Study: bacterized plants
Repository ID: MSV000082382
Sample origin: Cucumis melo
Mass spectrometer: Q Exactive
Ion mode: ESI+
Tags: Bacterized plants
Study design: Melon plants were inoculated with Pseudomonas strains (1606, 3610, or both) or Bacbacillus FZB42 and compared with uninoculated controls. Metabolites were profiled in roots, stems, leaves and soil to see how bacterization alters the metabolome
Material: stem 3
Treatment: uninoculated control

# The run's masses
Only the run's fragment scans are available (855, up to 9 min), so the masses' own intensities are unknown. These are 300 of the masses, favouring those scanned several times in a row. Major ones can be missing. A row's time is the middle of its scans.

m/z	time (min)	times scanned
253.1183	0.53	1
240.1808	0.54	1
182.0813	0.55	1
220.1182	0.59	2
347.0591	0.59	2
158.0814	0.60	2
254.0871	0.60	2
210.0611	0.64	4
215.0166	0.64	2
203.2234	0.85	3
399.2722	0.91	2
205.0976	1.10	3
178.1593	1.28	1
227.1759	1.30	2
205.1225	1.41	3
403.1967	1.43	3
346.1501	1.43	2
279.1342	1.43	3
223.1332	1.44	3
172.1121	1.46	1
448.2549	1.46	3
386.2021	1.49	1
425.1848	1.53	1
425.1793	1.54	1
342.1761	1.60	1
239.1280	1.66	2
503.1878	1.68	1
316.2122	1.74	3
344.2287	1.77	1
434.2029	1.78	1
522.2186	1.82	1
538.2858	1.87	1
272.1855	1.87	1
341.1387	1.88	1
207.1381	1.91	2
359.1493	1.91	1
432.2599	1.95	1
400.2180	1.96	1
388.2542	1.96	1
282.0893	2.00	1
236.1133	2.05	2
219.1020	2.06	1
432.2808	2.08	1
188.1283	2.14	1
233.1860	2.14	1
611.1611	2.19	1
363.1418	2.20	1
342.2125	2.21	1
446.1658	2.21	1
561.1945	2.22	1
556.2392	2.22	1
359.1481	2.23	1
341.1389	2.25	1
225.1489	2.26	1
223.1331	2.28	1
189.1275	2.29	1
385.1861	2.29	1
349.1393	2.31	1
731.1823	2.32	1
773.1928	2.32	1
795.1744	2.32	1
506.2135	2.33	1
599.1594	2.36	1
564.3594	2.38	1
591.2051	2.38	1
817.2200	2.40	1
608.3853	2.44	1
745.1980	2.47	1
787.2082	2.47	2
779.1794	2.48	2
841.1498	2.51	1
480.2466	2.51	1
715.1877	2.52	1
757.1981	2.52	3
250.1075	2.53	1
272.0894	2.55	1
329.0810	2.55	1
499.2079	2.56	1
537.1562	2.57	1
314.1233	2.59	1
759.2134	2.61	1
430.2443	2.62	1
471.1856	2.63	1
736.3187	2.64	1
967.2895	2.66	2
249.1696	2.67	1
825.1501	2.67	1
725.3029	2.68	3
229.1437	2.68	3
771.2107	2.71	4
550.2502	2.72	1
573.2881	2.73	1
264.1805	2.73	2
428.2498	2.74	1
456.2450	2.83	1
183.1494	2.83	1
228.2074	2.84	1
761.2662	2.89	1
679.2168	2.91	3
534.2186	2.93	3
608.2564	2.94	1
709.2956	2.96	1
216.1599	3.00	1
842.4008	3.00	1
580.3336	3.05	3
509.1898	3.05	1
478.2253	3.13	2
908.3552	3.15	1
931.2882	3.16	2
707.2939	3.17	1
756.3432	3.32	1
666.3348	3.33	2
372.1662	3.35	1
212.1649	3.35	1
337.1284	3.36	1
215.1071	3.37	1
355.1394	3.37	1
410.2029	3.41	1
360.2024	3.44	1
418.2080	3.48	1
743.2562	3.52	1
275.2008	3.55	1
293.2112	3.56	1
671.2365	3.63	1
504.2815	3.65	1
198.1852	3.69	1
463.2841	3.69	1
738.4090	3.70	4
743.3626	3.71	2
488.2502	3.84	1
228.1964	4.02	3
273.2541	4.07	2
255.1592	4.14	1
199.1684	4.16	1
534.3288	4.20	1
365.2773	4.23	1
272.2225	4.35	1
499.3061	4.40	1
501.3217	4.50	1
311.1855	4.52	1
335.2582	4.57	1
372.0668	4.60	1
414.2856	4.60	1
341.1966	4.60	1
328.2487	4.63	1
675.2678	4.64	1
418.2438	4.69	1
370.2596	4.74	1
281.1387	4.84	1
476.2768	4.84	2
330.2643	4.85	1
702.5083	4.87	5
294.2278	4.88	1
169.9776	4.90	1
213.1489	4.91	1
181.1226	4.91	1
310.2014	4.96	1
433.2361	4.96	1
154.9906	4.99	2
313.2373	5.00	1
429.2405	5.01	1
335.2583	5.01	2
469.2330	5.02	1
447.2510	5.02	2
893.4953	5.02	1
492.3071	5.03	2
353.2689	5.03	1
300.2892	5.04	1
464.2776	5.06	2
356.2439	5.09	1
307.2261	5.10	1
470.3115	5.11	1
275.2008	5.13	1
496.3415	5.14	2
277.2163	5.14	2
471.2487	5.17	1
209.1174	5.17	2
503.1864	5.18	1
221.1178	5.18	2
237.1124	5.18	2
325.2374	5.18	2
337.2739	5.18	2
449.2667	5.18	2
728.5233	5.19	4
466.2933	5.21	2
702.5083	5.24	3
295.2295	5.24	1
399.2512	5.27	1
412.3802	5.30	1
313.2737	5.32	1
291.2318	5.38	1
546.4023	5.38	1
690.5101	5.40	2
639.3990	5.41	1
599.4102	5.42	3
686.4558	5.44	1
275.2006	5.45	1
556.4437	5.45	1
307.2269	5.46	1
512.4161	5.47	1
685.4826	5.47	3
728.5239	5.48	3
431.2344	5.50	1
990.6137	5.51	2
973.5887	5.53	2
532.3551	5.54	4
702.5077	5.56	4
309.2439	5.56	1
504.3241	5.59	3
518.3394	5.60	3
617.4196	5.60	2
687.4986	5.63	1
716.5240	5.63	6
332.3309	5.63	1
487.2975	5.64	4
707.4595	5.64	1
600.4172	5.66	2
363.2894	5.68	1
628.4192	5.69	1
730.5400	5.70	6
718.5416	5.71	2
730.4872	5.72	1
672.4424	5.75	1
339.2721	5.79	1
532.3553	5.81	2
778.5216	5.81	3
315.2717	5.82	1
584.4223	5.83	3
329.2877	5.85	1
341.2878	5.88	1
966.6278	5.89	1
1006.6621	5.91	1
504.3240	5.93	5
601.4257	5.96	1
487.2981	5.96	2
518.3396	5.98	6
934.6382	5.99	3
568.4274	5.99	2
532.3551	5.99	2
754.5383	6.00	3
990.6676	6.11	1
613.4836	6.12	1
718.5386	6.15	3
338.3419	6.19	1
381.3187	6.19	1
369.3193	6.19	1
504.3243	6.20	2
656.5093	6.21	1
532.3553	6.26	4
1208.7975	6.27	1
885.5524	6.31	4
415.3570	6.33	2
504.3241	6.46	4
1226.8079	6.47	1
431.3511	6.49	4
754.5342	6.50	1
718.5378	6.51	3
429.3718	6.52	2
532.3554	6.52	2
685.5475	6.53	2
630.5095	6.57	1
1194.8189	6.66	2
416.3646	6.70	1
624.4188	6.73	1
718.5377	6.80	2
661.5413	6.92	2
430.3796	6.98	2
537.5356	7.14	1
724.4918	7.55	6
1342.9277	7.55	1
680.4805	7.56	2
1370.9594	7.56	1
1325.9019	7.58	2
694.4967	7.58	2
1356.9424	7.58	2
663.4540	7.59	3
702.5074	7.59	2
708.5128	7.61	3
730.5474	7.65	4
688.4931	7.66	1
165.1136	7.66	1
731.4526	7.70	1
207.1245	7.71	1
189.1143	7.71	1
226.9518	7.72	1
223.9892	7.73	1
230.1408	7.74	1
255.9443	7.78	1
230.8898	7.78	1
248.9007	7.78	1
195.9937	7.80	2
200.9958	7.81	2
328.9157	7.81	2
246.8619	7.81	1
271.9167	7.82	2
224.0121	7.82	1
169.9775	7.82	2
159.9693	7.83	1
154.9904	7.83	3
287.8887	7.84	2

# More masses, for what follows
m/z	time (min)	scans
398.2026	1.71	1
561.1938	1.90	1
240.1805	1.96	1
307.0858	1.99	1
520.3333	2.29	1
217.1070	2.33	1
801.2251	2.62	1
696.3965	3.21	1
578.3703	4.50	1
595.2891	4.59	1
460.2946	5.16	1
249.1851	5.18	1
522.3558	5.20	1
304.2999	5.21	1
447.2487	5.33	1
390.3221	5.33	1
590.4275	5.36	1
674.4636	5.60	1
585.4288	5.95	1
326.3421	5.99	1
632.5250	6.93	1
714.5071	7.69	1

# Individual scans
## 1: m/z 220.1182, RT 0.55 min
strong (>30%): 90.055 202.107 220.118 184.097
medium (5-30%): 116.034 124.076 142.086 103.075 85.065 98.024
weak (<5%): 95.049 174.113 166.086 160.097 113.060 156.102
[M+H]+ of pantothenic acid (C9H17NO5); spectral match. CC(C)(CO)C(O)C(=O)NCCC(=O)O. (Organic oxygen compounds / Organooxygen compounds).
Fragment ions:
- 220.118: precursor
- 202.107: C9H16NO4+
- 184.097: C9H14NO3+
- 174.113: C8H16NO3+
- 166.086: C9H12NO2+
- 160.097: C7H14NO3+
- 156.102: C8H14NO2+
- 142.086: C7H12NO2+
- 124.076: C7H10NO+
- 116.034: C4H6NO3+
- 113.060: C6H9O2+
- 103.075: C5H11O2+
- 98.024: C4H4NO2+
- 95.049: C6H7O+
- 90.055: C3H8NO2+
- 85.065: C5H9O+

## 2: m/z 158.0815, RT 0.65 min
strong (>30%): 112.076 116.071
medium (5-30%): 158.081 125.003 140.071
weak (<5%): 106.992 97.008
[M+H]+ of C7H11NO3: N-acetylproline, CC(=O)N1CCCC1C(=O)O. Confidence 0.92. Likely class: Carboxylic acids and derivatives.
Ranked candidates for C7H11NO3 [M+H]+:
- N-acetylproline, CC(=O)N1CCCC1C(=O)O, p=0.92
- none of these, p=0.08
Fragment ions:
- 158.081: precursor
- 140.071: C7H10NO2+
- 116.071: C5H10NO2+
- 112.076: C6H10NO+

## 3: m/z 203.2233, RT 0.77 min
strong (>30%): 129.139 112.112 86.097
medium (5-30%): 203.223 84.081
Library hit: Spermine; C10H26N4; [M+H]+; C(CCCNCCCN)NCCCN. Class: Organic nitrogen compounds > Organonitrogen compounds.
Fragment ions:
- 203.223: precursor
- 129.139: C7H17N2+
- 86.097: C5H12N+
- 84.081: C5H10N+

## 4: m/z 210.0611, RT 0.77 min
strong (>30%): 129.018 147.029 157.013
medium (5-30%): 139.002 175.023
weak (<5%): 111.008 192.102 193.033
[M+NH4]+ of Citric acid (C6H8O7); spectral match. O=C(O)CC(O)(CC(=O)O)C(=O)O. Compound class: Organic acids and derivatives / Carboxylic acids and derivatives.
Fragment ions:
- 193.033: C6H9O7+
- 175.023: C6H7O6+
- 157.013: C6H5O5+
- 147.029: C5H7O5+
- 129.018: C5H5O4+
- 111.008: C5H3O3+

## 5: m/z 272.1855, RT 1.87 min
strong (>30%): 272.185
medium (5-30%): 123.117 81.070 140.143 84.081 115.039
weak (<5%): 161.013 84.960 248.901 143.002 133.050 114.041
[M+H]+ of C14H25NO4; a weak lead is COC(=O)CCC(=O)OC1CC(C)(C)NC(C)(C)C1 or something close to it. Confidence 0.51.
Ranked candidates for C14H25NO4 [M+H]+:
- COC(=O)CCC(=O)OC1CC(C)(C)NC(C)(C)C1, p=0.38
- CC1(C)CC(OC(=O)CCCC(=O)O)CC(C)(C)N1, p=0.37
- none of these, p=0.25
Fragment ions:
- 272.185: precursor
- 140.143: C9H18N+
- 133.050: C5H9O4+
- 123.117: C9H15+
- 115.039: C5H7O3+
- 84.081: C5H10N+
- 81.070: C6H9+

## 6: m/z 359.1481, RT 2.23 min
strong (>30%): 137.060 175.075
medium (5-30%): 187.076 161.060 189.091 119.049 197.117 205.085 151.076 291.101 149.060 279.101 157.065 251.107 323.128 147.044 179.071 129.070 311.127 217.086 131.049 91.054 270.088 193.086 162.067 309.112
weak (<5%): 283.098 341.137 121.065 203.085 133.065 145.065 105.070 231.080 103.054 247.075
Tentatively COc1cc(C(O)C(CO)Oc2ccc(C=CCO)cc2OC)ccc1O (C20H24O7, [M+H-H2O]+). Confidence 0.57.
Ranked candidates for C20H24O7 [M+H-H2O]+:
- COc1cc(C(O)C(CO)Oc2ccc(C=CCO)cc2OC)ccc1O, p=0.57
- none of these, p=0.43
Fragment ions:
- 323.128: C20H19O4+
- 311.127: C19H19O4+
- 309.112: C19H17O4+
- 291.101: C19H15O3+
- 279.101: C18H15O3+
- 251.107: C17H15O2+
- 217.086: C13H13O3+
- 205.085: C12H13O3+
- 197.117: C11H17O3+
- 193.086: C11H13O3+
- 189.091: C12H13O2+
- 187.076: C12H11O2+
- 179.071: C10H11O3+
- 175.075: C11H11O2+
- 161.060: C10H9O2+
- 157.065: C11H9O+
- 151.076: C9H11O2+
- 149.060: C9H9O2+
- 147.044: C9H7O2+
- 137.060: C8H9O2+
- 131.049: C9H7O+
- 129.070: C10H9+
- 119.049: C8H7O+
- 91.054: C7H7+

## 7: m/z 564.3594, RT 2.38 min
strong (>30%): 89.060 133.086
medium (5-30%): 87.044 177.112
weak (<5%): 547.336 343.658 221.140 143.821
Tentative: dodecaethylene glycol (C24H50O13, [M+NH4]+), OCCOCCOCCOCCOCCOCCOCCOCCOCCOCCOCCOCCO, or a close isomer. Class: Organic oxygen compounds / Organooxygen compounds.
Fragment ions:
- 177.112: C8H17O4+
- 133.086: C6H13O3+
- 89.060: C4H9O2+
- 87.044: C4H7O2+

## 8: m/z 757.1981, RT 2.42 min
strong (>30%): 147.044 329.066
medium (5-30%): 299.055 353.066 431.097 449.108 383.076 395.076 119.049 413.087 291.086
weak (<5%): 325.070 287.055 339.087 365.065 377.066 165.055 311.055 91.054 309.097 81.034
Isoorientin 2''-[p-coumaroyl-(->6)-glucoside], O=C(C=Cc1ccc(O)cc1)OCC1OC(OC2C(c3c(O)cc4oc(-c5ccc(O)c(O)c5)cc(=O)c4c3O)OC(CO)C(O)C2O)C(O)C(O)C1O or a close isomer (C36H36O18, [M+H]+). Confidence 0.99. Likely class: Flavonoids.
Ranked candidates for C36H36O18 [M+H]+:
- Isoorientin 2''-[p-coumaroyl-(->6)-glucoside], O=C(C=Cc1ccc(O)cc1)OCC1OC(OC2C(c3c(O)cc4oc(-c5ccc(O)c(O)c5)cc(=O)c4c3O)OC(CO)C(O)C2O)C(O)C(O)C1O, p=0.10
- O=C(C=Cc1ccc(O)cc1)OCC1OC(Oc2cc3oc(-c4ccc(O)c(O)c4)cc(=O)c3c(O)c2C2OC(CO)C(O)C(O)C2O)C(O)C(O)C1O (in silico), p=0.07
- none of these, p=0.83
Fragment ions:
- 449.108: C21H21O11+
- 431.097: C21H19O10+
- 413.087: C21H17O9+
- 395.076: C21H15O8+
- 383.076: C20H15O8+
- 353.066: C19H13O7+
- 329.066: C17H13O7+
- 299.055: C16H11O6+
- 291.086: C15H15O6+
- 147.044: C9H7O2+
- 119.049: C8H7O+

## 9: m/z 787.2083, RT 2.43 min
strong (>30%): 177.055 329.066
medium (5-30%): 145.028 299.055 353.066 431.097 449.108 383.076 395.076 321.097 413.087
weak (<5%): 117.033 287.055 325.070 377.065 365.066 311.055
COc1cc(C=CC(=O)OCC2OC(OC3C(c4c(O)cc5oc(-c6ccc(O)c(O)c6)cc(=O)c5c4O)OC(CO)C(O)C3O)C(O)C(O)C2O)ccc1O or a close isomer (C37H38O19, [M+H]+). Confidence 0.99. Likely class: Flavonoids.
Ranked candidates for C37H38O19 [M+H]+:
- COc1cc(C=CC(=O)OCC2OC(OC3C(c4c(O)cc5oc(-c6ccc(O)c(O)c6)cc(=O)c5c4O)OC(CO)C(O)C3O)C(O)C(O)C2O)ccc1O, p=0.19
- 7-O-(6-feruoylglucosyl)isoorientin, COc1cc(C=CC(=O)OCC2OC(Oc3cc4oc(-c5ccc(O)c(O)c5)cc(=O)c4c(O)c3C3OC(CO)C(O)C(O)C3O)C(O)C(O)C2O)ccc1O, p=0.08
- none of these, p=0.73
Fragment ions:
- 449.108: C21H21O11+
- 431.097: C21H19O10+
- 413.087: C21H17O9+
- 395.076: C21H15O8+
- 383.076: C20H15O8+
- 353.066: C19H13O7+
- 329.066: C17H13O7+
- 321.097: C16H17O7+
- 299.055: C16H11O6+
- 177.055: C10H9O3+
- 145.028: C9H5O2+

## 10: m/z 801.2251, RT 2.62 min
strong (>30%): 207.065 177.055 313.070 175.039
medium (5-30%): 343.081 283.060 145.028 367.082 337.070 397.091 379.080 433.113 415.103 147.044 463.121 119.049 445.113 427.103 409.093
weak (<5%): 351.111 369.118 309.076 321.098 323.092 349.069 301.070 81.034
[M+H]+ of C38H40O19; a weak lead is 6'''-O-Sinapoylsaponarin, COc1cc(C=CC(=O)OCC2OC(Oc3cc4oc(-c5ccc(O)cc5)cc(=O)c4c(O)c3C3OC(CO)C(O)C(O)C3O)C(O)C(O)C2O)cc(OC)c1O or something close to it. Confidence 0.52. Likely class: Flavonoids.
Ranked candidates for C38H40O19 [M+H]+:
- 6'''-O-Sinapoylsaponarin, COc1cc(C=CC(=O)OCC2OC(Oc3cc4oc(-c5ccc(O)cc5)cc(=O)c4c(O)c3C3OC(CO)C(O)C(O)C3O)C(O)C(O)C2O)cc(OC)c1O, p=0.15
- 2''-O-(6-sinapoylglucosyl)isovitexin, COc1cc(C=CC(=O)OCC2OC(OC3C(c4c(O)cc5oc(-c6ccc(O)cc6)cc(=O)c5c4O)OC(CO)C(O)C3O)C(O)C(O)C2O)cc(OC)c1O, p=0.09
- none of these, p=0.76
Fragment ions:
- 445.113: C22H21O10+
- 433.113: C21H21O10+
- 427.103: C22H19O9+
- 415.103: C21H19O9+
- 409.093: C22H17O8+
- 397.091: C21H17O8+
- 379.080: C21H15O7+
- 369.118: C17H21O9+
- 367.082: C20H15O7+
- 343.081: C18H15O7+
- 337.070: C19H13O6+
- 313.070: C17H13O6+
- 283.060: C16H11O5+
- 207.065: C11H11O4+
- 177.055: C10H9O3+
- 175.039: C10H7O3+
- 147.044: C9H7O2+
- 145.028: C9H5O2+
- 119.049: C8H7O+

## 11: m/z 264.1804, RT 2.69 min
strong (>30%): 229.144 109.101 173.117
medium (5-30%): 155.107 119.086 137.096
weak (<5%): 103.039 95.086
Tentatively the lipid MG 9:1;O (C12H22O5, [M+NH4]+). Confidence 0.57.
Fragment ions:
- 229.144: C12H21O4+
- 173.117: C9H17O3+
- 155.107: C9H15O2+
- 137.096: C9H13O+
- 119.086: C9H11+
- 109.101: C8H13+

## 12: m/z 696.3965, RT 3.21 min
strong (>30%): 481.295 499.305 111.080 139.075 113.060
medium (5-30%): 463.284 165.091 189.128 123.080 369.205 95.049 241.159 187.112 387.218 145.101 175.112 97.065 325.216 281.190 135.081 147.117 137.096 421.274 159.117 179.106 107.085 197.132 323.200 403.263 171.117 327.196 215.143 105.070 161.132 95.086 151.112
Level 3: C36H54O12 | [M+NH4]+ | arvenin III or isomer | C1(O)CC2(C)C3CC=C4C(CC(OC5OC(CO)C(O)C(O)C5O)C(=O)C4(C)C)C3(C)C(=O)CC2(C)C1C(C)(O)C(=O)C=CC(C)(C)O. (Lipids and lipid-like molecules / Steroids and steroid derivatives).
Fragment ions:
- 499.305: C30H43O6+
- 387.218: C23H31O5+
- 369.205: C23H29O4+
- 241.159: C17H21O+
- 189.128: C13H17O+
- 187.112: C13H15O+
- 175.112: C12H15O+
- 171.117: C13H15+
- 159.117: C12H15+
- 147.117: C11H15+
- 145.101: C11H13+
- 139.075: C8H11O2+
- 137.096: C9H13O+
- 135.081: C9H11O+
- 123.080: C8H11O+
- 113.060: C6H9O2+
- 111.080: C7H11O+
- 107.085: C8H11+
- 105.070: C8H9+
- 97.065: C6H9O+
- 95.086: C7H11+
- 95.049: C6H7O+

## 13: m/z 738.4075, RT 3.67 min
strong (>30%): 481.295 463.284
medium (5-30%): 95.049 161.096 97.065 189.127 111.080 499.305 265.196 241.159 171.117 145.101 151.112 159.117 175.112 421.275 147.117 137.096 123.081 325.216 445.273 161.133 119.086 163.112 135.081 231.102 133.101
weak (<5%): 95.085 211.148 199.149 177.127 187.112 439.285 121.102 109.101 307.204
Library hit: Cucurbitacin B 2-O-beta-D-glucoside; C38H56O13; [M+NH4]+; CC(=O)OC(C)(C)C=CC(=O)C(C)(O)C1C(O)CC2(C)C3CC=C4C(CC(OC5OC(CO)C(O)C(O)C5O)C(=O)C4(C)C)C3(C)C(=O)CC12C. Regioisomers cannot be ruled out by MS2. Belongs to Lipids and lipid-like molecules > Steroids and steroid derivatives.
Fragment ions:
- 481.295: C30H41O5+
- 421.275: C28H37O3+
- 325.216: C22H29O2+
- 265.196: C20H25+
- 241.159: C17H21O+
- 231.102: C14H15O3+
- 199.149: C15H19+
- 189.127: C13H17O+
- 187.112: C13H15O+
- 177.127: C12H17O+
- 175.112: C12H15O+
- 171.117: C13H15+
- 163.112: C11H15O+
- 161.133: C12H17+
- 161.096: C11H13O+
- 159.117: C12H15+
- 151.112: C10H15O+
- 147.117: C11H15+
- 145.101: C11H13+
- 137.096: C9H13O+
- 135.081: C9H11O+
- 133.101: C10H13+
- 123.081: C8H11O+
- 121.102: C9H13+
- 119.086: C9H11+
- 111.080: C7H11O+
- 109.101: C8H13+
- 97.065: C6H9O+
- 95.085: C7H11+
- 95.049: C6H7O+

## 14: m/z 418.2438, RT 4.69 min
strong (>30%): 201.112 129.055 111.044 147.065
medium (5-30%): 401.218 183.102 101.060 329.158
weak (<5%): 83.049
Formula C20H32O8, ion [M+NH4]+. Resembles (AA-BD)2 cylic (C1CCC(=O)OCCCCOC(=O)CCCCC(=O)OCCCCOC(=O)C1) but not peak for peak; possibly an isomer.
Fragment ions:
- 401.218: C20H33O8+
- 201.112: C10H17O4+
- 183.102: C10H15O3+
- 147.065: C6H11O4+
- 129.055: C6H9O3+
- 111.044: C6H7O2+
- 101.060: C5H9O2+
- 83.049: C5H7O+

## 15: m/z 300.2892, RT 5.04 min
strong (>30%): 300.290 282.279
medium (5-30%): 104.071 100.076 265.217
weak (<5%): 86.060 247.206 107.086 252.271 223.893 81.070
Tentatively the lipid SPB 18:1;O2 (C18H37NO2, [M+H]+). Confidence 0.57.
Fragment ions:
- 300.290: precursor
- 282.279: C18H36NO+
- 104.071: C4H10NO2+
- 100.076: C5H10NO+

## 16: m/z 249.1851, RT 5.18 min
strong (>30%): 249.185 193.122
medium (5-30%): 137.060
Likely 3',5'-Bis(tert-butyl)-4'-hydroxyacetophenone, CC(=O)c1cc(C(C)(C)C)c(O)c(C(C)(C)C)c1 (C16H24O2, [M+H]+). Confidence 0.86.
Ranked candidates for C16H24O2 [M+H]+:
- 3',5'-Bis(tert-butyl)-4'-hydroxyacetophenone, CC(=O)c1cc(C(C)(C)C)c(O)c(C(C)(C)C)c1, p=0.86
- 1-(3,5-dibutyl-4-hydroxyphenyl)ethanone, CCCCc1cc(C(C)=O)cc(CCCC)c1O, p=0.04
- none of these, p=0.10
Fragment ions:
- 249.185: precursor
- 193.122: C12H17O2+
- 137.060: C8H9O2+

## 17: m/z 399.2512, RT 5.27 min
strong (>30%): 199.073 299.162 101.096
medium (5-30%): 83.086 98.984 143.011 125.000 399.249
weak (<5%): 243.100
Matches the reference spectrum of Tri(butoxyethyl)phosphate. Formula C18H39O7P, ion [M+H]+, structure CCCCOCCOP(=O)(OCCOCCCC)OCCOCCCC. Class: Organic acids and derivatives > Organic phosphoric acids and derivatives.
Fragment ions:
- 399.249: precursor
- 299.162: C12H28O6P+
- 243.100: C8H20O6P+
- 199.073: C6H16O5P+
- 143.011: C2H8O5P+
- 125.000: C2H6O4P+
- 101.096: C6H13O+
- 98.984: H4O4P+
- 83.086: C6H11+

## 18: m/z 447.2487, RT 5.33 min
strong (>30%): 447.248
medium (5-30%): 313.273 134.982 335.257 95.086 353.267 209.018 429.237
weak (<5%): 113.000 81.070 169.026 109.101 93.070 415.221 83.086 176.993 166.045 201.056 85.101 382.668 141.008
[M+Na]+ of C20H41O7P; a weak lead is CCCCCCCCCCCCCCCC(=O)OCC(O)COP(=O)(O)OC or something close to it. Confidence 0.63. Likely class: Glycerophospholipids.
Fragment ions:
- 447.248: precursor
- 429.237: C20H39NaO6P+
- 415.221: C19H37NaO6P+
- 353.267: C19H38NaO4+
- 313.273: C19H37O3+
- 209.018: C4H11NaO6P+
- 134.982: CH5NaO4P+
- 109.101: C8H13+
- 95.086: C7H11+
- 93.070: C7H9+
- 85.101: C6H13+
- 83.086: C6H11+
- 81.070: C6H9+

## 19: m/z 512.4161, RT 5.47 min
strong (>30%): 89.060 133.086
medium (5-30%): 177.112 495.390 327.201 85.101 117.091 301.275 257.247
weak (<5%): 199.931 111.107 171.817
[M+NH4]+ of C26H54O8; a weak lead is Dodecylheptaglycol, CCCCCCCCCCCCOCCOCCOCCOCCOCCOCCOCCO or something close to it. Confidence 0.69. Likely class: Organooxygen compounds.
Fragment ions:
- 495.390: C26H55O8+
- 327.201: C14H31O8+
- 257.247: C16H33O2+
- 177.112: C8H17O4+
- 133.086: C6H13O3+
- 117.091: C6H13O2+
- 89.060: C4H9O2+
- 85.101: C6H13+

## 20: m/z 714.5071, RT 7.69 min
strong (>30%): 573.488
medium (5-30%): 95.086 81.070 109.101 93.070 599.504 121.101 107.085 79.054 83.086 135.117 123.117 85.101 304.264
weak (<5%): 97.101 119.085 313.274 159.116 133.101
Level 3: PE 34:3 | C39H72NO8P | [M+H]+.
Fragment ions:
- 573.488: C37H65O4+
- 304.264: C20H34NO+
- 135.117: C10H15+
- 123.117: C9H15+
- 121.101: C9H13+
- 109.101: C8H13+
- 107.085: C8H11+
- 95.086: C7H11+
- 93.070: C7H9+
- 85.101: C6H13+
- 83.086: C6H11+
- 81.070: C6H9+
- 79.054: C6H7+

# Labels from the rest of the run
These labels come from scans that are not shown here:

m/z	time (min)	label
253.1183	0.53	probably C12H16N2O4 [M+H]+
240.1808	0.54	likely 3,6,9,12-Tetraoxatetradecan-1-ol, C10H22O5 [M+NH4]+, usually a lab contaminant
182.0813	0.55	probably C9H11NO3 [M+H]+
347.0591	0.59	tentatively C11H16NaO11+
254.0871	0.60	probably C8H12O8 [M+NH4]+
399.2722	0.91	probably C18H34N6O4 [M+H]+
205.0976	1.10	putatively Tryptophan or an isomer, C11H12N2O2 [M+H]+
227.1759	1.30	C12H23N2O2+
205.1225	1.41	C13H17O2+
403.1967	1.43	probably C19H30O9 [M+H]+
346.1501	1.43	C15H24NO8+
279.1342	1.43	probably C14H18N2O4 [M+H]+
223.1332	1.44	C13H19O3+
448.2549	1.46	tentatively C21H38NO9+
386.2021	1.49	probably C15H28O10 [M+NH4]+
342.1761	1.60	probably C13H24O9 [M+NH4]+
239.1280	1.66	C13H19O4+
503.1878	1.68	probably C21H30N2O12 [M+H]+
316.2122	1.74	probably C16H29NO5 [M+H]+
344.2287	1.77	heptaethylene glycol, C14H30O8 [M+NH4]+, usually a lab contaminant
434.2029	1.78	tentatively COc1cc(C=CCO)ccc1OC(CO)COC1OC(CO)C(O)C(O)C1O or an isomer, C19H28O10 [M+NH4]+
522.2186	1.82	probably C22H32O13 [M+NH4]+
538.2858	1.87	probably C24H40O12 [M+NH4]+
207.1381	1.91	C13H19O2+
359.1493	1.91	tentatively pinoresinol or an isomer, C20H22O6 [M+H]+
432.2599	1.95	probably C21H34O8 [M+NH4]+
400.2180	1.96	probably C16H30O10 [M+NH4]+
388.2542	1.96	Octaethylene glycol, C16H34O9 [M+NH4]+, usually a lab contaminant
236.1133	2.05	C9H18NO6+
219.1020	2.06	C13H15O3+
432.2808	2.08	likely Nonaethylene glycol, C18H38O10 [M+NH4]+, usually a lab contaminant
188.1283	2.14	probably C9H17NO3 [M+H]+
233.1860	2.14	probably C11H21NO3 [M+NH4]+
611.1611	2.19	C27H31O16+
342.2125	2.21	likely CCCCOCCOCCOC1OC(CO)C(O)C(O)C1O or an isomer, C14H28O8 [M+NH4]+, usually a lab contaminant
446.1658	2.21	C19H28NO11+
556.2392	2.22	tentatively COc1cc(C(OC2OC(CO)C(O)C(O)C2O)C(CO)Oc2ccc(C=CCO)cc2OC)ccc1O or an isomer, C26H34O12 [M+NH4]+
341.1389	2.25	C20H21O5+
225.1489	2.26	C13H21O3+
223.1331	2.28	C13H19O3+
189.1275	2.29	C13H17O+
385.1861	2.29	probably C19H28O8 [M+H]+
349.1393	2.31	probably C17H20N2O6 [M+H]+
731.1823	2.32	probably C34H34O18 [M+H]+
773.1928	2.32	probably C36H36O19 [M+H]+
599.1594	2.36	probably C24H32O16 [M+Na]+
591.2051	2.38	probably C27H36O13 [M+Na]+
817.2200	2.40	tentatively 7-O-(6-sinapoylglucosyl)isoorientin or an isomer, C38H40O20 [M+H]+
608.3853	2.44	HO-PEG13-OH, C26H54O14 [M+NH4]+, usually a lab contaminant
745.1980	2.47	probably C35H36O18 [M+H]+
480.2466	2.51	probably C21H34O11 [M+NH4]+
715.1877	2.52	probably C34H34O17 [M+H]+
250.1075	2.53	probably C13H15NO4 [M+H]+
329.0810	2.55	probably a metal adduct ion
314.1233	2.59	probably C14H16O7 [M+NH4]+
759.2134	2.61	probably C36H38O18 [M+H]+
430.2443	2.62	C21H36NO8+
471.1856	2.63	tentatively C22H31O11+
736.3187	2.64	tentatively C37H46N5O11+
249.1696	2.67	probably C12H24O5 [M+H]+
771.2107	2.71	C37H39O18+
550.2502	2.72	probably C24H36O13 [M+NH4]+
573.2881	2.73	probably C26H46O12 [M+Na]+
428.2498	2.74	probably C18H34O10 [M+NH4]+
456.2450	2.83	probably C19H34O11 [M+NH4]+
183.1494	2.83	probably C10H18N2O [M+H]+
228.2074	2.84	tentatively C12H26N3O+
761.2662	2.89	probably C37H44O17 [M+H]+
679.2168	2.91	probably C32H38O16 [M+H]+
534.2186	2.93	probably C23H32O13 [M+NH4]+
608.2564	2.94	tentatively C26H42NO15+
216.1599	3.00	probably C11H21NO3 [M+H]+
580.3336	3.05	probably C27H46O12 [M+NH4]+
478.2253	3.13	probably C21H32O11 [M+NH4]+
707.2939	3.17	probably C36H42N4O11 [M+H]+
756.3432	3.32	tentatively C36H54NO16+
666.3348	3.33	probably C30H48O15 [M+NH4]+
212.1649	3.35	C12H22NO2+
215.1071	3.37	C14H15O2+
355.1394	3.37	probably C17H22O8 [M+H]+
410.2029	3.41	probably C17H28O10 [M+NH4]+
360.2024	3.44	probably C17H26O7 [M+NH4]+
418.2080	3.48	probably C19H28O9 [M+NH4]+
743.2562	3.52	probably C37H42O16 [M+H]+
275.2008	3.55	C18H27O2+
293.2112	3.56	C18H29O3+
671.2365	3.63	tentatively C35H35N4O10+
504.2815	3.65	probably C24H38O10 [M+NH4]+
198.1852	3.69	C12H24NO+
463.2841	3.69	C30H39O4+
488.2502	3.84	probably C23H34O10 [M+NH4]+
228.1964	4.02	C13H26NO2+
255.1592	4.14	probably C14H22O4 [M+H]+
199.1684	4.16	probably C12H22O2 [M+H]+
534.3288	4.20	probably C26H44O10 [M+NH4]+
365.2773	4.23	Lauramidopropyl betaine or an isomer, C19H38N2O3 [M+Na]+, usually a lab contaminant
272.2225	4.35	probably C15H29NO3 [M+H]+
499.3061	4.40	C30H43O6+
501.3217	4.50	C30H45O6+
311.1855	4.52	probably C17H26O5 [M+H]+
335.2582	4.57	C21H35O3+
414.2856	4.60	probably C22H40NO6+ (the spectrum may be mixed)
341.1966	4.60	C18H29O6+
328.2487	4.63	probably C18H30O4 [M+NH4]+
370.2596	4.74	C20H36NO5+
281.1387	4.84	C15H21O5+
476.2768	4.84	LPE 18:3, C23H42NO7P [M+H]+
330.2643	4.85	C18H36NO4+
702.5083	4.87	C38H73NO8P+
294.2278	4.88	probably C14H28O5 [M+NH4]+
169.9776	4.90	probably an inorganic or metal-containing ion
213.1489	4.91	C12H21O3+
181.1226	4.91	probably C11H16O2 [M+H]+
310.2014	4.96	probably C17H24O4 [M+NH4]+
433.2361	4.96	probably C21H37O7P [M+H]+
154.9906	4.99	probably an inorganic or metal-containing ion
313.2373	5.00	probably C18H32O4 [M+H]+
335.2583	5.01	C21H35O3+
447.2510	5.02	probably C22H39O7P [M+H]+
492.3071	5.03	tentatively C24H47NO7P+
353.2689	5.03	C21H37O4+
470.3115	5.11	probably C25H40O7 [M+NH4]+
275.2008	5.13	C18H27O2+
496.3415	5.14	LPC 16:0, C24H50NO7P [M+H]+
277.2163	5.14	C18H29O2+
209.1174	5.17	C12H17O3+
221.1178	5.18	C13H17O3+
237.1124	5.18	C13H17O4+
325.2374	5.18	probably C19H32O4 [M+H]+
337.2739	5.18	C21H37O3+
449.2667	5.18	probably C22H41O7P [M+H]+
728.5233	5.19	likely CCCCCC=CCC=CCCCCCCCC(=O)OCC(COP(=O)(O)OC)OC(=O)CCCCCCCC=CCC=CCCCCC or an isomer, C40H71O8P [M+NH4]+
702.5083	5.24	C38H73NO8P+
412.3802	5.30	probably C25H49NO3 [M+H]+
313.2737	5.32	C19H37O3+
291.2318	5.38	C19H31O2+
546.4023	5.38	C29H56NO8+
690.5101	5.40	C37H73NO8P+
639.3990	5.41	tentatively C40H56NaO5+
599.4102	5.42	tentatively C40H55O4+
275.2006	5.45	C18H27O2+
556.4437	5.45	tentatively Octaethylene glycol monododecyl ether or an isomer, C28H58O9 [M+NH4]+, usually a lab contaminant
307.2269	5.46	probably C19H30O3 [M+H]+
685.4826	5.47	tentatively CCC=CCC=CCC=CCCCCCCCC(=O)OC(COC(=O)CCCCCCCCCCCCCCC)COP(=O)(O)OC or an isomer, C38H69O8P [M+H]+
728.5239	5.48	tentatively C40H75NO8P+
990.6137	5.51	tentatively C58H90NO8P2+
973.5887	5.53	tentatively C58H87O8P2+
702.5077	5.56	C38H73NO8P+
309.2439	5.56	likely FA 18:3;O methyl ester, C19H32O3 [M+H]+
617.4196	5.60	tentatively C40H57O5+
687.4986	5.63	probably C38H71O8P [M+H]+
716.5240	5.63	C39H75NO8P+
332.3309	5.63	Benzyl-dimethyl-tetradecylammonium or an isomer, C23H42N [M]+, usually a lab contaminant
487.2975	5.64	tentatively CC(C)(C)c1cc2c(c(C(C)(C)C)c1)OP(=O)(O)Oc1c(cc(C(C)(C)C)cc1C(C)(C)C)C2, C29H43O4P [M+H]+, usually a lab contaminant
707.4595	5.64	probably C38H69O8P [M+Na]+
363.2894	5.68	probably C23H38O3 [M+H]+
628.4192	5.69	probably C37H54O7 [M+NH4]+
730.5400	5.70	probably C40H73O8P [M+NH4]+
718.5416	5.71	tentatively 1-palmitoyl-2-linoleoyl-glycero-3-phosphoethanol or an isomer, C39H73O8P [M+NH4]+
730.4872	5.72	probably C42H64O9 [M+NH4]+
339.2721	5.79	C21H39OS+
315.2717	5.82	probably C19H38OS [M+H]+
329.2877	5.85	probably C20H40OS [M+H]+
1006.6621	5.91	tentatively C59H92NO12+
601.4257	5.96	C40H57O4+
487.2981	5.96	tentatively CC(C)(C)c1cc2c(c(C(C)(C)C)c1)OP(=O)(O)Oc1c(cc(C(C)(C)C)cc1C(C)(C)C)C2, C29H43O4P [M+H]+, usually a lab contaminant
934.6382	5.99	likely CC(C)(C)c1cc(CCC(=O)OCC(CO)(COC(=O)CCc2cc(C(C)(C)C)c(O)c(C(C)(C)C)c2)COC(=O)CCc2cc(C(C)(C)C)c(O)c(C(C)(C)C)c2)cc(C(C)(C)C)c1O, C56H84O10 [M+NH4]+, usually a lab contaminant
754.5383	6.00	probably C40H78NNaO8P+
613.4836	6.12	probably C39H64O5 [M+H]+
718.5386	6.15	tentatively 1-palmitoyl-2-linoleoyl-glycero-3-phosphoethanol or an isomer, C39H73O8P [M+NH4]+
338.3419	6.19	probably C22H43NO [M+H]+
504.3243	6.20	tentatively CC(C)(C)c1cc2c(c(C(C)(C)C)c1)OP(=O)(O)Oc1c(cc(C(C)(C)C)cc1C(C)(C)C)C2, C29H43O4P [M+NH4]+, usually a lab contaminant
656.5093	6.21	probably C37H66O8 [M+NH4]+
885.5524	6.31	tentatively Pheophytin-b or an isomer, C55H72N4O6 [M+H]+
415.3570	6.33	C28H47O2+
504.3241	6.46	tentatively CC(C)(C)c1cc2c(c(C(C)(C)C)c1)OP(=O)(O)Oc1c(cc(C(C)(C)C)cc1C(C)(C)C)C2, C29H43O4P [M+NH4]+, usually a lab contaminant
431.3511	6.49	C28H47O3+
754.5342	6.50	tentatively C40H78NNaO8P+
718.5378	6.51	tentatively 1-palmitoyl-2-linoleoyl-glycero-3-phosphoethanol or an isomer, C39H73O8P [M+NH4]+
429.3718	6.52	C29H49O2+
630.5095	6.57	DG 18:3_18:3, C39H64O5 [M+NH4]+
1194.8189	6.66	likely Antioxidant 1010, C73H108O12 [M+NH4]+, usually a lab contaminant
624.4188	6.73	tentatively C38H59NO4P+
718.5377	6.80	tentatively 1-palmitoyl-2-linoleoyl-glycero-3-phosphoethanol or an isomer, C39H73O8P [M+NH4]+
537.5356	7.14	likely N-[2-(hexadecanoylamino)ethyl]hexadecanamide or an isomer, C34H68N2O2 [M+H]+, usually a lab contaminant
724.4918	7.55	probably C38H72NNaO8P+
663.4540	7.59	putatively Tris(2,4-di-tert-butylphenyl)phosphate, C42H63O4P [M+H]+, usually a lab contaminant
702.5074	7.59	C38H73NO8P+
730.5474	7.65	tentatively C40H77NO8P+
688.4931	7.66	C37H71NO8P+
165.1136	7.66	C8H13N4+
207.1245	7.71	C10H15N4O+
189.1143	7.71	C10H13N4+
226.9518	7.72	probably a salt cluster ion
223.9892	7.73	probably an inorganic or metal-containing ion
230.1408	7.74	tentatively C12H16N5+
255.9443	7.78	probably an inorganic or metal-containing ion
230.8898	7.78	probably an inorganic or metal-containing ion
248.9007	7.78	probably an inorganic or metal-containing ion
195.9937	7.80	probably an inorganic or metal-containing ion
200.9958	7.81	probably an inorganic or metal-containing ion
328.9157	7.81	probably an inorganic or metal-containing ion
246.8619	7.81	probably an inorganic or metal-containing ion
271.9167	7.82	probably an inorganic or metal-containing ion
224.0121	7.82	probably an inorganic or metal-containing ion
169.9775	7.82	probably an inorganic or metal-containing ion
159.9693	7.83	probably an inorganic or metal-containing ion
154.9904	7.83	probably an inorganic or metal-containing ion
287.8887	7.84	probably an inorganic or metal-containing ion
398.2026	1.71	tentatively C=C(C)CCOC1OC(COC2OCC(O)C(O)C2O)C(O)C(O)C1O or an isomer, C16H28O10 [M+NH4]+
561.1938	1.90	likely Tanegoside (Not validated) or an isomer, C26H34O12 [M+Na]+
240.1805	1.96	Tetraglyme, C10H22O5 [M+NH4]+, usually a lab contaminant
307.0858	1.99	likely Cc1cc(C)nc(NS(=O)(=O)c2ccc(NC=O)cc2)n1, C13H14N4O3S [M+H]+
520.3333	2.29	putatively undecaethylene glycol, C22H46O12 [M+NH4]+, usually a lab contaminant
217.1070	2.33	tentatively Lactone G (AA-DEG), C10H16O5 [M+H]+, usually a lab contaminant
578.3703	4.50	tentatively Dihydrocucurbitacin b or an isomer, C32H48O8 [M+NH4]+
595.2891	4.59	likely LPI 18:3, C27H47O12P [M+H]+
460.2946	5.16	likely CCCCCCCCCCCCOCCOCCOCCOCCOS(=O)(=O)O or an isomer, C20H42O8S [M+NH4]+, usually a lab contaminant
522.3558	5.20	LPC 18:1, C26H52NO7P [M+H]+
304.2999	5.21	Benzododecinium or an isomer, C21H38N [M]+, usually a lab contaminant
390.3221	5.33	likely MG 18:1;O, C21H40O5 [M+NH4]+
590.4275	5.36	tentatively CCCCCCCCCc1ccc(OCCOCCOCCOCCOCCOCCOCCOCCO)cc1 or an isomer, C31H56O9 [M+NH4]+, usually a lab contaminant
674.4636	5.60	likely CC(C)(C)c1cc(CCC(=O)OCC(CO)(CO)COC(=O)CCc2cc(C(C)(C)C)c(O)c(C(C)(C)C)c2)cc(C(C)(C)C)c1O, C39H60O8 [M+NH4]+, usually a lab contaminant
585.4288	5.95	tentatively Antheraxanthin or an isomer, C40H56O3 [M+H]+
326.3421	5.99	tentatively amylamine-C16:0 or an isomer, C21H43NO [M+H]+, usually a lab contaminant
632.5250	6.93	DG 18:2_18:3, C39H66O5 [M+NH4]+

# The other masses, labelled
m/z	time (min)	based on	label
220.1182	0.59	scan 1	putatively pantothenic acid, C9H17NO5 [M+H]+
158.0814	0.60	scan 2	N-acetylproline, C7H11NO3 [M+H]+
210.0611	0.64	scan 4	putatively Citric acid, C6H8O7 [M+NH4]+
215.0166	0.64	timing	probably [M+Na]+ of the molecule that gives 210.0611 (putatively Citric acid)
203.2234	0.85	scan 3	putatively Spermine, C10H26N4 [M+H]+
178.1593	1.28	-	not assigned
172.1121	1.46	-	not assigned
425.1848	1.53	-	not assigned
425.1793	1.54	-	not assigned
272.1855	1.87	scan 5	tentatively COC(=O)CCC(=O)OC1CC(C)(C)NC(C)(C)C1 or an isomer, C14H25NO4 [M+H]+, usually a lab contaminant
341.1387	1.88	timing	probably [M+H-H2O]+ of the molecule that gives 359.1493 (tentatively pinoresinol or an isomer)
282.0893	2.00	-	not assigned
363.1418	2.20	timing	probably [M+K]+ of the molecule that gives 342.2125 (likely CCCCOCCOCCOC1OC(CO)C(O)C(O)C1O or an isomer), usually a lab contaminant
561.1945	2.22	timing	probably [M+Na]+ of the molecule that gives 556.2392 (C26H34O12)
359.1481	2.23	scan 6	tentatively COc1cc(C(O)C(CO)Oc2ccc(C=CCO)cc2OC)ccc1O, C20H24O7 [M+H-H2O]+
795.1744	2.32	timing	probably [M+Na]+ of the molecule that gives 773.1928 (C36H36O19)
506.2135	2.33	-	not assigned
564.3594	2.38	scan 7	tentatively dodecaethylene glycol or an isomer, C24H50O13 [M+NH4]+, usually a lab contaminant
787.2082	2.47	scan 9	COc1cc(C=CC(=O)OCC2OC(OC3C(c4c(O)cc5oc(-c6ccc(O)c(O)c6)cc(=O)c5c4O)OC(CO)C(O)C3O)C(O)C(O)C2O)ccc1O or an isomer, C37H38O19 [M+H]+
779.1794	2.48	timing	probably [M+Na]+ of the molecule that gives 757.1981 (C36H36O18)
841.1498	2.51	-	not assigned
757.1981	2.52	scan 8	Isoorientin 2''-[p-coumaroyl-(->6)-glucoside] or an isomer, C36H36O18 [M+H]+
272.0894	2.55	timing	probably [M+Na]+ of the molecule that gives 250.1075 (C13H15NO4)
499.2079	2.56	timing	probably [2M+H]+ of the molecule that gives 250.1075 (C13H15NO4)
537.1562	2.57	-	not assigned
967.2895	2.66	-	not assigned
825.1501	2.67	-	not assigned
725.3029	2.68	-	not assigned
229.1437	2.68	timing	probably [M+H-H2O]+ of the molecule that gives 264.1805 (tentatively MG 9:1;O)
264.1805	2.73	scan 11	tentatively MG 9:1;O, C12H22O5 [M+NH4]+
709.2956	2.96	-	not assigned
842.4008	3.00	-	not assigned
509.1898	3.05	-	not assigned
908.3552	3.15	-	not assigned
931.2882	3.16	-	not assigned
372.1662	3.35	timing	probably [M+NH4]+ of the molecule that gives 355.1394 (C17H22O8)
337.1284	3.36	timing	probably [M+H-H2O]+ of the molecule that gives 355.1394 (C17H22O8)
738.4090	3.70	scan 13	putatively Cucurbitacin B 2-O-beta-D-glucoside or an isomer, C38H56O13 [M+NH4]+
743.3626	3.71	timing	probably [M+Na]+ of the molecule that gives 738.4090 (putatively Cucurbitacin B 2-O-beta-D-glucoside or an isomer)
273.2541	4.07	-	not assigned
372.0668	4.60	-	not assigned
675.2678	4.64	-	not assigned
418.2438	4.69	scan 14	tentatively (AA-BD)2 cylic or an isomer, C20H32O8 [M+NH4]+, usually a lab contaminant
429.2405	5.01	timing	probably [M+H-H2O]+ of the molecule that gives 447.2510 (C22H39O7P)
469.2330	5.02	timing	probably [M+Na]+ of the molecule that gives 447.2510 (C22H39O7P)
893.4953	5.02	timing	probably [2M+H]+ of the molecule that gives 447.2510 (C22H39O7P)
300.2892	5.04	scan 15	tentatively SPB 18:1;O2, C18H37NO2 [M+H]+
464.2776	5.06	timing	probably [M+NH4]+ of the molecule that gives 447.2510 (C22H39O7P)
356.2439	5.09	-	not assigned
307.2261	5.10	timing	probably [M+H-H2O]+ of the molecule that gives 325.2374 (C19H32O4)
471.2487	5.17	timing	probably [M+Na]+ of the molecule that gives 449.2667 (C22H41O7P)
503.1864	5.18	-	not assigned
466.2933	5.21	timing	probably [M+NH4]+ of the molecule that gives 449.2667 (C22H41O7P)
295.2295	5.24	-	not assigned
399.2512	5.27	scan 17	putatively Tri(butoxyethyl)phosphate, C18H39O7P [M+H]+, usually a lab contaminant
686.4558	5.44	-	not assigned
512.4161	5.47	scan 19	tentatively Dodecylheptaglycol or an isomer, C26H54O8 [M+NH4]+, usually a lab contaminant
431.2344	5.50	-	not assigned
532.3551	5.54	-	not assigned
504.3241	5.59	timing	probably [M+NH4]+ of the molecule that gives 487.2975 (C29H43O4P), usually a lab contaminant
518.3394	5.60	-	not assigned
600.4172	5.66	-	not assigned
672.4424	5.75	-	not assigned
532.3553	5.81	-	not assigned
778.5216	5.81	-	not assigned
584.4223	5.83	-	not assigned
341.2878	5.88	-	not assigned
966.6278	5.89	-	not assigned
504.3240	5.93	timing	probably [M+NH4]+ of the molecule that gives 487.2981 (C29H43O4P), usually a lab contaminant
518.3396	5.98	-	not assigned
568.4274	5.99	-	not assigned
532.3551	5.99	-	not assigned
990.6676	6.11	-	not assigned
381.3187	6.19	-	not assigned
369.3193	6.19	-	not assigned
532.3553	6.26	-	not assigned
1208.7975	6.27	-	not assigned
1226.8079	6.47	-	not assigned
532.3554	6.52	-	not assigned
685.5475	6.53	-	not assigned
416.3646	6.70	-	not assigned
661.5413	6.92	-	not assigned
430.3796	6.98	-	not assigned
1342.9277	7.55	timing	probably [2M+NH4]+ of the molecule that gives 663.4540 (putatively Tris(2,4-di-tert-butylphenyl)phosphate), usually a lab contaminant
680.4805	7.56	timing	probably [M+NH4]+ of the molecule that gives 663.4540 (putatively Tris(2,4-di-tert-butylphenyl)phosphate), usually a lab contaminant
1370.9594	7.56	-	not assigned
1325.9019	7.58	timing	probably [2M+H]+ of the molecule that gives 663.4540 (putatively Tris(2,4-di-tert-butylphenyl)phosphate), usually a lab contaminant
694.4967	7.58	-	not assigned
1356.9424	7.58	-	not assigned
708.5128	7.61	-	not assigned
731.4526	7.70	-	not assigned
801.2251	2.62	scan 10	tentatively 6'''-O-Sinapoylsaponarin or an isomer, C38H40O19 [M+H]+
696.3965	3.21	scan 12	tentatively arvenin III or an isomer, C36H54O12 [M+NH4]+
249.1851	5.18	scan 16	likely 3',5'-Bis(tert-butyl)-4'-hydroxyacetophenone, C16H24O2 [M+H]+, usually a lab contaminant
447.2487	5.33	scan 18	tentatively CCCCCCCCCCCCCCCC(=O)OCC(O)COP(=O)(O)OC or an isomer, C20H41O7P [M+Na]+
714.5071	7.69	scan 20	PE 34:3, C39H72NO8P [M+H]+

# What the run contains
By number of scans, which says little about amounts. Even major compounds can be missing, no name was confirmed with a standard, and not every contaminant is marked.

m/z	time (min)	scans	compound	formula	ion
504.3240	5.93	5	tentatively CC(C)(C)c1cc2c(c(C(C)(C)C)c1)OP(=O)(O)Oc1c(cc(C(C)(C)C)cc1C(C)(C)C)C2, usually a lab contaminant	C29H43O4P	probably [M+NH4]+
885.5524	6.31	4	tentatively Pheophytin-b or an isomer	C55H72N4O6	[M+H]+
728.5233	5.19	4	likely CCCCCC=CCC=CCCCCCCCC(=O)OCC(COP(=O)(O)OC)OC(=O)CCCCCCCC=CCC=CCCCCC or an isomer	C40H71O8P	[M+NH4]+
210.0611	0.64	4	putatively Citric acid	C6H8O7	[M+NH4]+
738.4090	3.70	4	putatively Cucurbitacin B 2-O-beta-D-glucoside or an isomer	C38H56O13	[M+NH4]+
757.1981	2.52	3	Isoorientin 2''-[p-coumaroyl-(->6)-glucoside] or an isomer	C36H36O18	[M+H]+
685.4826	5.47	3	tentatively CCC=CCC=CCC=CCCCCCCCC(=O)OC(COC(=O)CCCCCCCCCCCCCCC)COP(=O)(O)OC or an isomer	C38H69O8P	[M+H]+
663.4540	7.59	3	putatively Tris(2,4-di-tert-butylphenyl)phosphate, usually a lab contaminant	C42H63O4P	[M+H]+
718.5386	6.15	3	tentatively 1-palmitoyl-2-linoleoyl-glycero-3-phosphoethanol or an isomer	C39H73O8P	[M+NH4]+
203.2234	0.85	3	putatively Spermine	C10H26N4	[M+H]+
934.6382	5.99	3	likely CC(C)(C)c1cc(CCC(=O)OCC(CO)(COC(=O)CCc2cc(C(C)(C)C)c(O)c(C(C)(C)C)c2)COC(=O)CCc2cc(C(C)(C)C)c(O)c(C(C)(C)C)c2)cc(C(C)(C)C)c1O, usually a lab contaminant	C56H84O10	[M+NH4]+
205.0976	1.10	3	putatively Tryptophan or an isomer	C11H12N2O2	[M+H]+
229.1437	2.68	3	tentatively MG 9:1;O	C12H22O5	probably [M+H-H2O]+
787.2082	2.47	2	COc1cc(C=CC(=O)OCC2OC(OC3C(c4c(O)cc5oc(-c6ccc(O)c(O)c6)cc(=O)c5c4O)OC(CO)C(O)C3O)C(O)C(O)C2O)ccc1O or an isomer	C37H38O19	[M+H]+
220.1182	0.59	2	putatively pantothenic acid	C9H17NO5	[M+H]+
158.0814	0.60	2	N-acetylproline	C7H11NO3	[M+H]+
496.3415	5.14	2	LPC 16:0	C24H50NO7P	[M+H]+
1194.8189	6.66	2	likely Antioxidant 1010, usually a lab contaminant	C73H108O12	[M+NH4]+
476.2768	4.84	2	LPE 18:3	C23H42NO7P	[M+H]+
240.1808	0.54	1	likely 3,6,9,12-Tetraoxatetradecan-1-ol, usually a lab contaminant	C10H22O5	[M+NH4]+
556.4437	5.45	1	tentatively Octaethylene glycol monododecyl ether or an isomer, usually a lab contaminant	C28H58O9	[M+NH4]+
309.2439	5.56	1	likely FA 18:3;O methyl ester	C19H32O3	[M+H]+
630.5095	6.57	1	DG 18:3_18:3	C39H64O5	[M+NH4]+
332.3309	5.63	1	Benzyl-dimethyl-tetradecylammonium or an isomer, usually a lab contaminant	C23H42N	[M]+
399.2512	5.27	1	putatively Tri(butoxyethyl)phosphate, usually a lab contaminant	C18H39O7P	[M+H]+
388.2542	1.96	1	Octaethylene glycol, usually a lab contaminant	C16H34O9	[M+NH4]+
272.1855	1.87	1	tentatively COC(=O)CCC(=O)OC1CC(C)(C)NC(C)(C)C1 or an isomer, usually a lab contaminant	C14H25NO4	[M+H]+
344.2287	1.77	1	heptaethylene glycol, usually a lab contaminant	C14H30O8	[M+NH4]+
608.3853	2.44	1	HO-PEG13-OH, usually a lab contaminant	C26H54O14	[M+NH4]+
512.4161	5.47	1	tentatively Dodecylheptaglycol or an isomer, usually a lab contaminant	C26H54O8	[M+NH4]+
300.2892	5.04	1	tentatively SPB 18:1;O2	C18H37NO2	[M+H]+
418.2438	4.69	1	tentatively (AA-BD)2 cylic or an isomer, usually a lab contaminant	C20H32O8	[M+NH4]+
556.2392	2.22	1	tentatively COc1cc(C(OC2OC(CO)C(O)C(O)C2O)C(CO)Oc2ccc(C=CCO)cc2OC)ccc1O or an isomer	C26H34O12	[M+NH4]+
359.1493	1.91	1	tentatively pinoresinol or an isomer	C20H22O6	[M+H]+
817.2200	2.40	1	tentatively 7-O-(6-sinapoylglucosyl)isoorientin or an isomer	C38H40O20	[M+H]+
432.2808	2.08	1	likely Nonaethylene glycol, usually a lab contaminant	C18H38O10	[M+NH4]+
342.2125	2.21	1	likely CCCCOCCOCCOC1OC(CO)C(O)C(O)C1O or an isomer, usually a lab contaminant	C14H28O8	[M+NH4]+
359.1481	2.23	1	tentatively COc1cc(C(O)C(CO)Oc2ccc(C=CCO)cc2OC)ccc1O	C20H24O7	[M+H-H2O]+
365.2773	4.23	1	Lauramidopropyl betaine or an isomer, usually a lab contaminant	C19H38N2O3	[M+Na]+
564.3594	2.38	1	tentatively dodecaethylene glycol or an isomer, usually a lab contaminant	C24H50O13	[M+NH4]+
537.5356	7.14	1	likely N-[2-(hexadecanoylamino)ethyl]hexadecanamide or an isomer, usually a lab contaminant	C34H68N2O2	[M+H]+
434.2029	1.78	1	tentatively COc1cc(C=CCO)ccc1OC(CO)COC1OC(CO)C(O)C(O)C1O or an isomer	C19H28O10	[M+NH4]+
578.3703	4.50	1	tentatively Dihydrocucurbitacin b or an isomer	C32H48O8	[M+NH4]+
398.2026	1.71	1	tentatively C=C(C)CCOC1OC(COC2OCC(O)C(O)C2O)C(O)C(O)C1O or an isomer	C16H28O10	[M+NH4]+
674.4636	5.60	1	likely CC(C)(C)c1cc(CCC(=O)OCC(CO)(CO)COC(=O)CCc2cc(C(C)(C)C)c(O)c(C(C)(C)C)c2)cc(C(C)(C)C)c1O, usually a lab contaminant	C39H60O8	[M+NH4]+
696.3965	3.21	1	tentatively arvenin III or an isomer	C36H54O12	[M+NH4]+
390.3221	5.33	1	likely MG 18:1;O	C21H40O5	[M+NH4]+
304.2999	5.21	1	Benzododecinium or an isomer, usually a lab contaminant	C21H38N	[M]+
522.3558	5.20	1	LPC 18:1	C26H52NO7P	[M+H]+
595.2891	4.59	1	likely LPI 18:3	C27H47O12P	[M+H]+
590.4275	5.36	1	tentatively CCCCCCCCCc1ccc(OCCOCCOCCOCCOCCOCCOCCOCCO)cc1 or an isomer, usually a lab contaminant	C31H56O9	[M+NH4]+
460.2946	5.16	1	likely CCCCCCCCCCCCOCCOCCOCCOCCOS(=O)(=O)O or an isomer, usually a lab contaminant	C20H42O8S	[M+NH4]+
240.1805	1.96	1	Tetraglyme, usually a lab contaminant	C10H22O5	[M+NH4]+
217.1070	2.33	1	tentatively Lactone G (AA-DEG), usually a lab contaminant	C10H16O5	[M+H]+
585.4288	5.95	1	tentatively Antheraxanthin or an isomer	C40H56O3	[M+H]+
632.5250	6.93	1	DG 18:2_18:3	C39H66O5	[M+NH4]+
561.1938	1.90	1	likely Tanegoside (Not validated) or an isomer	C26H34O12	[M+Na]+
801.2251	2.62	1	tentatively 6'''-O-Sinapoylsaponarin or an isomer	C38H40O19	[M+H]+
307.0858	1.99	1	likely Cc1cc(C)nc(NS(=O)(=O)c2ccc(NC=O)cc2)n1	C13H14N4O3S	[M+H]+
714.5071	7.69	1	PE 34:3	C39H72NO8P	[M+H]+
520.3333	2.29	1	putatively undecaethylene glycol, usually a lab contaminant	C22H46O12	[M+NH4]+
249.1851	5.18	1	likely 3',5'-Bis(tert-butyl)-4'-hydroxyacetophenone, usually a lab contaminant	C16H24O2	[M+H]+
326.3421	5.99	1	tentatively amylamine-C16:0 or an isomer, usually a lab contaminant	C21H43NO	[M+H]+
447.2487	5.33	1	tentatively CCCCCCCCCCCCCCCC(=O)OCC(O)COP(=O)(O)OC or an isomer	C20H41O7P	[M+Na]+